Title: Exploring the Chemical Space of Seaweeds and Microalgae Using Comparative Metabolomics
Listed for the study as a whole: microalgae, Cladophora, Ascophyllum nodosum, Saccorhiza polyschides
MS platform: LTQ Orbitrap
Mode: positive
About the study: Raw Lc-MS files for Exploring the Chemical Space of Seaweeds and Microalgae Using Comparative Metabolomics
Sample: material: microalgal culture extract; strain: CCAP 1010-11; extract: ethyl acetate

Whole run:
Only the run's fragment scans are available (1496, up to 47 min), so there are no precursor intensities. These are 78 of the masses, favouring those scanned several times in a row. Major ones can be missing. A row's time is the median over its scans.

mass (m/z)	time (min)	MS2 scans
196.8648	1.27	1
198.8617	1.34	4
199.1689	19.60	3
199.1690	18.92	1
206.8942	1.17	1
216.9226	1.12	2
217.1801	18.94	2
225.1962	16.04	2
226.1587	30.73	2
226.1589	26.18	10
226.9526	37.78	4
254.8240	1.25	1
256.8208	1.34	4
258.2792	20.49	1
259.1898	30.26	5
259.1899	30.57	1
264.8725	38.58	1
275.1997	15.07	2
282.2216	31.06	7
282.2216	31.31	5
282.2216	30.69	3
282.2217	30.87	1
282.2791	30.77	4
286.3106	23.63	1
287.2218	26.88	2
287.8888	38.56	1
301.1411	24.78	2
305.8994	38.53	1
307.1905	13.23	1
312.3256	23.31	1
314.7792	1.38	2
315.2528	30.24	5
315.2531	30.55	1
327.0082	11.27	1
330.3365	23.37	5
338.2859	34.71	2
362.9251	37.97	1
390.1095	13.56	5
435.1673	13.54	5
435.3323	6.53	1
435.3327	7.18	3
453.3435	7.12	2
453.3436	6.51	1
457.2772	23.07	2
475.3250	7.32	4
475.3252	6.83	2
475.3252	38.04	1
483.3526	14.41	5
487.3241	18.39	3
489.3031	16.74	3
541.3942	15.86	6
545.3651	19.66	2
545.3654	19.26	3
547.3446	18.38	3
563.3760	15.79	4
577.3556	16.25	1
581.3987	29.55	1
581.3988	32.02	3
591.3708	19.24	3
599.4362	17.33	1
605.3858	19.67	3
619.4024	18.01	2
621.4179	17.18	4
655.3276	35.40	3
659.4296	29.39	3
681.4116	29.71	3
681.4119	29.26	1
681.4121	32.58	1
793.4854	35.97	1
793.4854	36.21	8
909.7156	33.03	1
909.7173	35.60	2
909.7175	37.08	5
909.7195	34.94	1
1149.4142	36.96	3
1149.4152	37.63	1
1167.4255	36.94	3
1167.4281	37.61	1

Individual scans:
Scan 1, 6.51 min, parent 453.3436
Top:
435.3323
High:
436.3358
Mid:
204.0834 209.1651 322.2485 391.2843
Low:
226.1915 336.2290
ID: [M+H]+ of C24H44N4O4; best candidate, uncertain: O=C1CCCCCNC(=O)CCCCCNC(=O)CCCCCNC(=O)CCCCCN1. (p = 0.62).
Structure candidates for C24H44N4O4 [M+H]+, most likely first:
  O=C1CCCCCNC(=O)CCCCCNC(=O)CCCCCNC(=O)CCCCCN1: 0.62
  not listed: 0.38
Fragment ions:
  435.3323: C24H43N4O3+
  322.2485: C18H32N3O2+
  209.1651: C12H21N2O+

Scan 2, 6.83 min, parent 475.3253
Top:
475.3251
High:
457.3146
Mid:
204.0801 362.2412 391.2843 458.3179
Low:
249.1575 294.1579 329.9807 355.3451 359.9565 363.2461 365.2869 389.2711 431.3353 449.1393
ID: Ion C24H44N4NaO4+, likely [M+Na]+ of C24H44N4O4; structure open. (p = 0.88).
Structure candidates for C24H44N4O4 [M+Na]+, most likely first:
  O=C1CCCCCNC(=O)CCCCCNC(=O)CCCCCNC(=O)CCCCCN1: 0.25
  CC(C)CC1NC(=O)C(CC(C)C)NC(=O)C(CC(C)C)NC(=O)C(CC(C)C)NC1=O: 0.16
  O=C1CCCCC(=O)NCCCCCCNC(=O)CCCCC(=O)NCCCCCCN1: 0.04
  not listed: 0.55
Fragment ions:
  475.3251: C24H44N4NaO4+ (precursor)
  457.3146: C24H42N4NaO3+
  431.3353: C23H44N4NaO2+
  362.2412: C18H33N3NaO3+

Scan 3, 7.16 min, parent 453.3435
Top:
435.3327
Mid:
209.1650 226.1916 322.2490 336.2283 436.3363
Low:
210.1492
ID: [M+H]+ of C24H44N4O4; best candidate, uncertain: O=C1CCCCC(=O)NCCCCCCNC(=O)CCCCC(=O)NCCCCCCN1. (p = 0.65). Likely class: Lactams.
Structure candidates for C24H44N4O4 [M+H]+, most likely first:
  O=C1CCCCC(=O)NCCCCCCNC(=O)CCCCC(=O)NCCCCCCN1: 0.65
  O=C1CCCCCNC(=O)CCCCCNC(=O)CCCCCNC(=O)CCCCCN1: 0.08
  not listed: 0.27
Fragment ions:
  435.3327: C24H43N4O3+
  336.2283: C18H30N3O3+
  322.2490: C18H32N3O2+
  226.1916: C12H24N3O+
  209.1650: C12H21N2O+

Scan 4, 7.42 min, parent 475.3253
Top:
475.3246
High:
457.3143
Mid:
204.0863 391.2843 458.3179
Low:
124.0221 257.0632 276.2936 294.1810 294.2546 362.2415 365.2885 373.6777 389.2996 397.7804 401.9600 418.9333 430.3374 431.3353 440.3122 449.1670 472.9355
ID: Ion C24H44N4NaO4+, likely [M+Na]+ of C24H44N4O4; structure open. (p = 0.86).
Structure candidates for C24H44N4O4 [M+Na]+, most likely first:
  O=C1CCCCCNC(=O)CCCCCNC(=O)CCCCCNC(=O)CCCCCN1: 0.25
  CC(C)CC1NC(=O)C(CC(C)C)NC(=O)C(CC(C)C)NC(=O)C(CC(C)C)NC1=O: 0.16
  O=C1CCCCC(=O)NCCCCCCNC(=O)CCCCC(=O)NCCCCCCN1: 0.04
  not listed: 0.55
Fragment ions:
  475.3246: C24H44N4NaO4+ (precursor)
  457.3143: C24H42N4NaO3+
  431.3353: C23H44N4NaO2+
  365.2885: C18H38N4NaO2+
  362.2415: C18H33N3NaO3+

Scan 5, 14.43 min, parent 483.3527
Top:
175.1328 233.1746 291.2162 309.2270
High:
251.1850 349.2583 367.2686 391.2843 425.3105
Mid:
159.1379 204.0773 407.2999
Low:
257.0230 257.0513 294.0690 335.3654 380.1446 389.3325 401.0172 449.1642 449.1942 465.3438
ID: [M+H]+ of C24H50O9; best candidate, uncertain: PPG (8), CC(O)COC(C)COC(C)COC(C)COC(C)COC(C)COC(C)COC(C)CO. (p = 0.64). Likely class: Organooxygen compounds.
Structure candidates for C24H50O9 [M+H]+, most likely first:
  PPG (8), CC(O)COC(C)COC(C)COC(C)COC(C)COC(C)COC(C)COC(C)CO: 0.64
  OCCCOCCCOCCCOCCCOCCCOCCCOCCCOCCCO: 0.06
  not listed: 0.30
Fragment ions:
  425.3105: C21H45O8+
  407.2999: C21H43O7+
  367.2686: C18H39O7+
  349.2583: C18H37O6+
  309.2270: C15H33O6+
  291.2162: C15H31O5+
  251.1850: C12H27O5+
  233.1746: C12H25O4+
  175.1328: C9H19O3+
  159.1379: C9H19O2+

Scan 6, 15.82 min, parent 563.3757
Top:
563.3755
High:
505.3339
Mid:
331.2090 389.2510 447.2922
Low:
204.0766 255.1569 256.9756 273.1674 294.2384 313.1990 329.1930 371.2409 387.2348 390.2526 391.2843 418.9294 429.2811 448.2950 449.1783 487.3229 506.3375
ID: [M+Na]+ of C27H56O10; a weak lead is PPG (9), CC(O)COC(C)COC(C)COC(C)COC(C)COC(C)COC(C)COC(C)COC(C)CO or something close to it. (p = 0.61).
Structure candidates for C27H56O10 [M+Na]+, most likely first:
  PPG (9), CC(O)COC(C)COC(C)COC(C)COC(C)COC(C)COC(C)COC(C)COC(C)CO: 0.48
  not listed: 0.52
Fragment ions:
  563.3755: C27H56NaO10+ (precursor)
  505.3339: C24H50NaO9+
  487.3229: C24H48NaO8+
  447.2922: C21H44NaO8+
  429.2811: C21H42NaO7+
  391.2843: C24H39O4+
  389.2510: C18H38NaO7+
  387.2348: C18H36NaO7+
  371.2409: C18H36NaO6+
  331.2090: C15H32NaO6+
  329.1930: C15H30NaO6+
  313.1990: C15H30NaO5+
  273.1674: C12H26NaO5+

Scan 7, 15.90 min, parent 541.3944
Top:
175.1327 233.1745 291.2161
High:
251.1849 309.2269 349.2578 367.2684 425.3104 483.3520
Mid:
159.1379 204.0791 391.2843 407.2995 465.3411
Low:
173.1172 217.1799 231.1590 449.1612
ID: Appears at about the same time as scan 6, and the two masses fit one molecule, C27H56O10, as [M+Na]+ there and [M+H]+ here. Likely PPG (9), CC(O)COC(C)COC(C)COC(C)COC(C)COC(C)COC(C)COC(C)COC(C)CO (C27H56O10, [M+H]+). (p = 0.74).
Structure candidates for C27H56O10 [M+H]+, most likely first:
  PPG (9), CC(O)COC(C)COC(C)COC(C)COC(C)COC(C)COC(C)COC(C)COC(C)CO: 0.74
  not listed: 0.26
Fragment ions:
  483.3520: C24H51O9+
  465.3411: C24H49O8+
  425.3104: C21H45O8+
  407.2995: C21H43O7+
  367.2684: C18H39O7+
  349.2578: C18H37O6+
  309.2269: C15H33O6+
  291.2161: C15H31O5+
  251.1849: C12H27O5+
  233.1745: C12H25O4+
  175.1327: C9H19O3+
  159.1379: C9H19O2+

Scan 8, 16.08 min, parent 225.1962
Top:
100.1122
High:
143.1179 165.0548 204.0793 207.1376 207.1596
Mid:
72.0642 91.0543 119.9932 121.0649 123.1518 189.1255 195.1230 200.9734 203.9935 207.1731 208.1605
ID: Likely Dicyclohexylurea, O=C(NC1CCCCC1)NC1CCCCC1 (C13H24N2O, [M+H]+). A better scan would help confirm this. (p = 0.74).
Structure candidates for C13H24N2O [M+H]+, most likely first:
  Dicyclohexylurea, O=C(NC1CCCCC1)NC1CCCCC1: 0.74
  not listed: 0.26
Fragment ions:
  143.1179: C7H15N2O+ (*NC(=O)NC1CCCCC1)
  121.0649: C8H9O+
  100.1122: C6H14N+ (*NC1CCCCC1)
  91.0543: C7H7+

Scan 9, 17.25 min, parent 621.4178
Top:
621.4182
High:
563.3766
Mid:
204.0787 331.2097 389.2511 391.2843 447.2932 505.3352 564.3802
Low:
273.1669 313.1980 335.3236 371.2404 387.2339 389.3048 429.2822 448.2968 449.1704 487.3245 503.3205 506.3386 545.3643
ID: Likely PPG (10), CC(O)COC(C)COC(C)COC(C)COC(C)COC(C)COC(C)COC(C)COC(C)COC(C)CO (C30H62O11, [M+Na]+). (p = 0.73).
Structure candidates for C30H62O11 [M+Na]+, most likely first:
  PPG (10), CC(O)COC(C)COC(C)COC(C)COC(C)COC(C)COC(C)COC(C)COC(C)COC(C)CO: 0.73
  CC(O)COC(C)COC(C)COC(C)COC(C)COCC(C)OCC(C)OCC(C)OCC(C)OCC(C)O: 0.05
  not listed: 0.22
Fragment ions:
  621.4182: C30H62NaO11+ (precursor)
  563.3766: C27H56NaO10+
  505.3352: C24H50NaO9+
  487.3245: C24H48NaO8+
  447.2932: C21H44NaO8+
  429.2822: C21H42NaO7+
  389.2511: C18H38NaO7+
  371.2404: C18H36NaO6+
  331.2097: C15H32NaO6+
  313.1980: C15H30NaO5+
  273.1669: C12H26NaO5+

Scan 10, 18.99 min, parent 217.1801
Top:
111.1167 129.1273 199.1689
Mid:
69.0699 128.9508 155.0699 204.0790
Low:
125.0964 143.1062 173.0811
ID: Ion C12H25O3+, likely [M+H]+ of C12H24O3; structure open. (p = 0.99).
Structure candidates for C12H24O3 [M+H]+, most likely first:
  CC(C)C(=O)OCC(C)(C)C(O)C(C)C: 0.10
  3-hydroxy-2,4,4-trimethylpentyl 2-methylpropanoate, CC(C)C(=O)OCC(C)C(O)C(C)(C)C: 0.03
  not listed: 0.87
Fragment ions:
  199.1689: C12H23O2+
  129.1273: C8H17O+
  111.1167: C8H15+
  69.0699: C5H9+

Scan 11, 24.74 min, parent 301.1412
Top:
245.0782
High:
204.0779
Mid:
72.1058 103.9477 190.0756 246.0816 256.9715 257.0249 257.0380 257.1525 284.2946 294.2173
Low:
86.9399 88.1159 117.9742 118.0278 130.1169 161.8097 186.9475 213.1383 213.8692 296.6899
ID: Ion C16H22NaO4+, likely [M+Na]+ of C16H22O4; structure open. (p = 0.79).
Structure candidates for C16H22O4 [M+Na]+, most likely first:
  Diisobutyl phthalate, CC(C)COC(=O)c1ccccc1C(=O)OCC(C)C: 0.22
  not listed: 0.78
Fragment ions:
  245.0782: C12H14NaO4+

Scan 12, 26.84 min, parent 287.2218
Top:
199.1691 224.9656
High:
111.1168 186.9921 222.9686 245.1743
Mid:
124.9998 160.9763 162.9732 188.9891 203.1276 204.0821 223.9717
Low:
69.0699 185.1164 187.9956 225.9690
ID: Ion C16H31O4+, likely [M+H]+ of C16H30O4; structure open. Some main peaks are unassigned, so the spectrum may be mixed.

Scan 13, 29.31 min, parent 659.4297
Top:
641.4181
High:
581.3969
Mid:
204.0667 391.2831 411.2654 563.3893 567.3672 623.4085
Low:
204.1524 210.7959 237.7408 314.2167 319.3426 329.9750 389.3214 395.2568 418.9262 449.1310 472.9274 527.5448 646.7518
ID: [M+H]+ of C42H58O6: Fucoxanthin, CC(=O)OC1CC(C)(C)C(=C=CC(C)=CC=CC(C)=CC=CC=C(C)C=CC=C(C)C(=O)CC23OC2(C)CC(O)CC3(C)C)C(C)(O)C1. (p = 0.90).
Structure candidates for C42H58O6 [M+H]+, most likely first:
  Fucoxanthin, CC(=O)OC1CC(C)(C)C(=C=CC(C)=CC=CC(C)=CC=CC=C(C)C=CC=C(C)C(=O)CC23OC2(C)CC(O)CC3(C)C)C(C)(O)C1: 0.90
  not listed: 0.10
Fragment ions:
  641.4181: C42H57O5+
  623.4085: C42H55O4+
  567.3672: C35H51O6+
  563.3893: C40H51O2+

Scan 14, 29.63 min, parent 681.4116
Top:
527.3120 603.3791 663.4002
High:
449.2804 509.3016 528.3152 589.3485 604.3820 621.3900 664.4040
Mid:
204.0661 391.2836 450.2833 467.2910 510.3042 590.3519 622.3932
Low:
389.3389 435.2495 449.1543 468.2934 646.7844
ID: [M+Na]+ of C42H58O6; best candidate, uncertain: Fucoxanthin, CC(=O)OC1CC(C)(C)C(=C=CC(C)=CC=CC(C)=CC=CC=C(C)C=CC=C(C)C(=O)CC23OC2(C)CC(O)CC3(C)C)C(C)(O)C1. (p = 0.65). Likely class: Prenol lipids.
Structure candidates for C42H58O6 [M+Na]+, most likely first:
  Fucoxanthin, CC(=O)OC1CC(C)(C)C(=C=CC(C)=CC=CC(C)=CC=CC=C(C)C=CC=C(C)C(=O)CC23OC2(C)CC(O)CC3(C)C)C(C)(O)C1: 0.65
  CC(=O)OC1CC(C)(C)C2(C=CC(C)=CC=CC(C)=CC=CC=C(C)C=CC=C(C)C(=O)CC34OC3(C)CC(O)CC4(C)C)OC2(C)C1: 0.03
  not listed: 0.32
Fragment ions:
  663.4002: C42H56NaO5+
  621.3900: C40H54NaO4+
  603.3791: C40H52NaO3+
  589.3485: C35H50NaO6+
  527.3120: C33H44NaO4+
  509.3016: C33H42NaO3+
  467.2910: C31H40NaO2+
  449.2804: C31H38NaO+
  391.2836: C24H39O4+

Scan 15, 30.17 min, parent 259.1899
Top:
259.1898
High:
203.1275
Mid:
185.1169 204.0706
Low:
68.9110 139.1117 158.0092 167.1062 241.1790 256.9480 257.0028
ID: Ion C14H27O4+, likely [M+H]+ of C14H26O4; structure open. A better scan would help confirm this. (p = 0.79).
Structure candidates for C14H26O4 [M+H]+, most likely first:
  dibutyladipate, CCCCOC(=O)CCCCC(=O)OCCCC: 0.08
  Diisobutyl adipate, CC(C)COC(=O)CCCCC(=O)OCC(C)C: 0.04
  10-butoxy-10-oxodecanoic acid, CCCCOC(=O)CCCCCCCCC(=O)O (in silico): 0.03
  not listed: 0.85
Fragment ions:
  259.1898: C14H27O4+ (precursor)
  203.1275: C10H19O4+
  185.1169: C10H17O3+

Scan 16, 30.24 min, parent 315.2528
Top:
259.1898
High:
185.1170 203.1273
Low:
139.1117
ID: Likely Dibutyl sebacate, CCCCOC(=O)CCCCCCCCC(=O)OCCCC (C18H34O4, [M+H]+). (p = 0.87). Likely class: Fatty Acyls.
Structure candidates for C18H34O4 [M+H]+, most likely first:
  Dibutyl sebacate, CCCCOC(=O)CCCCCCCCC(=O)OCCCC: 0.87
  not listed: 0.13
Fragment ions:
  259.1898: C14H27O4+ (*OC(=O)CCCCCCCCC(=O)OCCCC)
  203.1273: C10H19O4+
  185.1170: C10H17O3+

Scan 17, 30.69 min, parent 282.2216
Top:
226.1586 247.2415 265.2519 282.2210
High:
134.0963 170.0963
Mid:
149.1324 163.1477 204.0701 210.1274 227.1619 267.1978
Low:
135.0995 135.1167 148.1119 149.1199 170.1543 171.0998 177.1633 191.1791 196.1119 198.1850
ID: Ion C20H28N+, likely [M+H]+ of C20H27N; structure open. (p = 0.97). Likely class: Benzene and substituted derivatives.
Fragment ions:
  282.2210: C20H28N+ (precursor)
  226.1586: C16H20N+
  210.1274: C15H16N+
  170.0963: C12H12N+
  163.1477: C12H19+
  149.1324: C11H17+
  134.0963: C9H12N+

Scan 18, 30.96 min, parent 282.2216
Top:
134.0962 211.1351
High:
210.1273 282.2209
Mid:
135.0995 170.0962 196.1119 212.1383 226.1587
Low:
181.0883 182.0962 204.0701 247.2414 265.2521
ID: Ion C20H28N+, likely [M+H]+ of C20H27N; structure open. (p = 0.99). Likely class: Benzene and substituted derivatives.
Structure candidates for C20H27N [M+H]+, most likely first:
  N-phenyl-4-(2,4,4-trimethylpentan-2-yl)aniline, CC(C)(C)CC(C)(C)c1ccc(Nc2ccccc2)cc1: 0.32
  DBDPA, CC(C)(C)c1ccc(Nc2ccc(C(C)(C)C)cc2)cc1: 0.04
  not listed: 0.64
Fragment ions:
  282.2209: C20H28N+ (precursor)
  226.1587: C16H20N+
  211.1351: C15H17N+•
  210.1273: C15H16N+
  196.1119: C14H14N+
  170.0962: C12H12N+
  134.0962: C9H12N+

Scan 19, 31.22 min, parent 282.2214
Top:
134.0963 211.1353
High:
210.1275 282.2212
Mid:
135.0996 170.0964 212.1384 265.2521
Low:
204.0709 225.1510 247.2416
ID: Ion C20H28N+, likely [M+H]+ of C20H27N; structure open. (p = 0.99). Likely class: Benzene and substituted derivatives.
Structure candidates for C20H27N [M+H]+, most likely first:
  N-phenyl-4-(2,4,4-trimethylpentan-2-yl)aniline, CC(C)(C)CC(C)(C)c1ccc(Nc2ccccc2)cc1: 0.32
  DBDPA, CC(C)(C)c1ccc(Nc2ccc(C(C)(C)C)cc2)cc1: 0.04
  not listed: 0.64
Fragment ions:
  282.2212: C20H28N+ (precursor)
  211.1353: C15H17N+•
  210.1275: C15H16N+
  170.0964: C12H12N+
  134.0963: C9H12N+

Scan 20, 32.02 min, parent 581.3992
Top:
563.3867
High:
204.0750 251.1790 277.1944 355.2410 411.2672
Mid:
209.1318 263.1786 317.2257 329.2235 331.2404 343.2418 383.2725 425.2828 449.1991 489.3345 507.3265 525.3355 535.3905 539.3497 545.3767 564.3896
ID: Ion C40H53O3+, likely [M+H]+ of C40H52O3; structure open. (p = 0.75). Likely class: Prenol lipids.
Fragment ions:
  563.3867: C40H51O2+
  545.3767: C40H49O+
  525.3355: C36H45O3+
  507.3265: C36H43O2+
  425.2828: C31H37O+
  411.2672: C30H35O+
  383.2725: C29H35+
  355.2410: C27H31+
  343.2418: C26H31+
  317.2257: C24H29+
  277.1944: C21H25+
  263.1786: C20H23+
  251.1790: C19H23+
  209.1318: C16H17+

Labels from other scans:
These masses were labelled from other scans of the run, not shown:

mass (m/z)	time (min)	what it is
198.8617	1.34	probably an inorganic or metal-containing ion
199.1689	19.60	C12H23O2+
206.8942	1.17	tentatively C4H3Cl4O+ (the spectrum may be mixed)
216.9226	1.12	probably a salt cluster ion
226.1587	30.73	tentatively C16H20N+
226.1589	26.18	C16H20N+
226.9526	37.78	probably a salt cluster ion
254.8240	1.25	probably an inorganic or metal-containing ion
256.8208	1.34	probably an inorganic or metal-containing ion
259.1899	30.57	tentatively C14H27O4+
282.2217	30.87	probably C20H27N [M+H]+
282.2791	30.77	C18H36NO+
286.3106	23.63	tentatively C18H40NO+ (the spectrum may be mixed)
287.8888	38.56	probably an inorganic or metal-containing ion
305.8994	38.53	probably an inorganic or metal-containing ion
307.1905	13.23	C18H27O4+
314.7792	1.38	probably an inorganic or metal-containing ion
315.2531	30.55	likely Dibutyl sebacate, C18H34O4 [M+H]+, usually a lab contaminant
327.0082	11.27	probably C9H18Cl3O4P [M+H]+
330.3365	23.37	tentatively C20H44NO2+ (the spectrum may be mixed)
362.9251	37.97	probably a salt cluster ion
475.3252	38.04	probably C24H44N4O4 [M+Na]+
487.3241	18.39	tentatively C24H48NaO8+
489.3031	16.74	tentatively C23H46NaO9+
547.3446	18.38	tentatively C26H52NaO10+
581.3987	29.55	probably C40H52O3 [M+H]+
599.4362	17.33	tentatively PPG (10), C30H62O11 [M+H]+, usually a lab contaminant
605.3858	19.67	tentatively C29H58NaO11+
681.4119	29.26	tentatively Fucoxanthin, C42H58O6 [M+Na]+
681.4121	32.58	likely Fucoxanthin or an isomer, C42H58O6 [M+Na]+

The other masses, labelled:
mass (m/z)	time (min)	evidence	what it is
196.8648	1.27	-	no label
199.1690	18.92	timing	probably [M+H-H2O]+ of the molecule that gives 217.1801 (C12H24O3)
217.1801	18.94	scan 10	probably C12H24O3 [M+H]+
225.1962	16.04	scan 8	likely Dicyclohexylurea, C13H24N2O [M+H]+, usually a lab contaminant
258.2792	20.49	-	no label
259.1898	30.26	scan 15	probably C14H26O4 [M+H]+
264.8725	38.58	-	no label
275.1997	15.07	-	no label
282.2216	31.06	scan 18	probably C20H27N [M+H]+
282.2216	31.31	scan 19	probably C20H27N [M+H]+
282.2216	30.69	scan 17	probably C20H27N [M+H]+
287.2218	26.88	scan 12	probably C16H30O4 [M+H]+ (the spectrum may be mixed)
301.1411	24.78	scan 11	probably C16H22O4 [M+Na]+
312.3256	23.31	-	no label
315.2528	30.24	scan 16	likely Dibutyl sebacate, C18H34O4 [M+H]+, usually a lab contaminant
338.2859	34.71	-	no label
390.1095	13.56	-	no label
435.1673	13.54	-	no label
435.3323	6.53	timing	probably [M+H-H2O]+ of the molecule that gives 453.3436 (tentatively O=C1CCCCCNC(=O)CCCCCNC(=O)CCCCCNC(=O)CCCCCN1), usually a lab contaminant
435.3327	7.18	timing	probably [M+H-H2O]+ of the molecule that gives 453.3435 (tentatively O=C1CCCCC(=O)NCCCCCCNC(=O)CCCCC(=O)NCCCCCCN1), usually a lab contaminant
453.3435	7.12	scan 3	tentatively O=C1CCCCC(=O)NCCCCCCNC(=O)CCCCC(=O)NCCCCCCN1, C24H44N4O4 [M+H]+, usually a lab contaminant
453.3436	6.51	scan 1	tentatively O=C1CCCCCNC(=O)CCCCCNC(=O)CCCCCNC(=O)CCCCCN1, C24H44N4O4 [M+H]+, usually a lab contaminant
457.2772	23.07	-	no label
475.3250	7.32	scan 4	probably C24H44N4O4 [M+Na]+
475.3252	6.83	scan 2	probably C24H44N4O4 [M+Na]+
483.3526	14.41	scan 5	tentatively PPG (8), C24H50O9 [M+H]+, usually a lab contaminant
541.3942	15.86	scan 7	likely PPG (9), C27H56O10 [M+H]+, usually a lab contaminant
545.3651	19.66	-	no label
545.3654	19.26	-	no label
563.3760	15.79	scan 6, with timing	probably [M+Na]+ of the molecule that gives 541.3942 (likely PPG (9)), usually a lab contaminant
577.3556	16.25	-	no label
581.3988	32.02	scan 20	probably C40H52O3 [M+H]+
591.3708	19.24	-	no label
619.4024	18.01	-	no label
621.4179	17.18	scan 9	likely PPG (10), C30H62O11 [M+Na]+, usually a lab contaminant
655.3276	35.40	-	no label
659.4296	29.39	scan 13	Fucoxanthin, C42H58O6 [M+H]+
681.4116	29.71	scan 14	tentatively Fucoxanthin, C42H58O6 [M+Na]+
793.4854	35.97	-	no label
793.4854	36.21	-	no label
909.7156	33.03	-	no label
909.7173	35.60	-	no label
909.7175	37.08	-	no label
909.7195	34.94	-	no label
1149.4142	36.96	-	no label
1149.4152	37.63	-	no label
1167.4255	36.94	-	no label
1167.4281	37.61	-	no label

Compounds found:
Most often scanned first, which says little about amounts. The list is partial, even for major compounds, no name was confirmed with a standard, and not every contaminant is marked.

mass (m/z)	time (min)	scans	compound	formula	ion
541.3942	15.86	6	likely PPG (9), usually a lab contaminant	C27H56O10	[M+H]+
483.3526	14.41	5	tentatively PPG (8), usually a lab contaminant	C24H50O9	[M+H]+
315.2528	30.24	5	likely Dibutyl sebacate, usually a lab contaminant	C18H34O4	[M+H]+
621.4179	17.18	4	likely PPG (10), usually a lab contaminant	C30H62O11	[M+Na]+
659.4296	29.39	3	Fucoxanthin	C42H58O6	[M+H]+
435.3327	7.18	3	tentatively O=C1CCCCC(=O)NCCCCCCNC(=O)CCCCC(=O)NCCCCCCN1, usually a lab contaminant	C24H44N4O4	probably [M+H-H2O]+
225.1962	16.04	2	likely Dicyclohexylurea, usually a lab contaminant	C13H24N2O	[M+H]+
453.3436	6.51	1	tentatively O=C1CCCCCNC(=O)CCCCCNC(=O)CCCCCNC(=O)CCCCCN1, usually a lab contaminant	C24H44N4O4	[M+H]+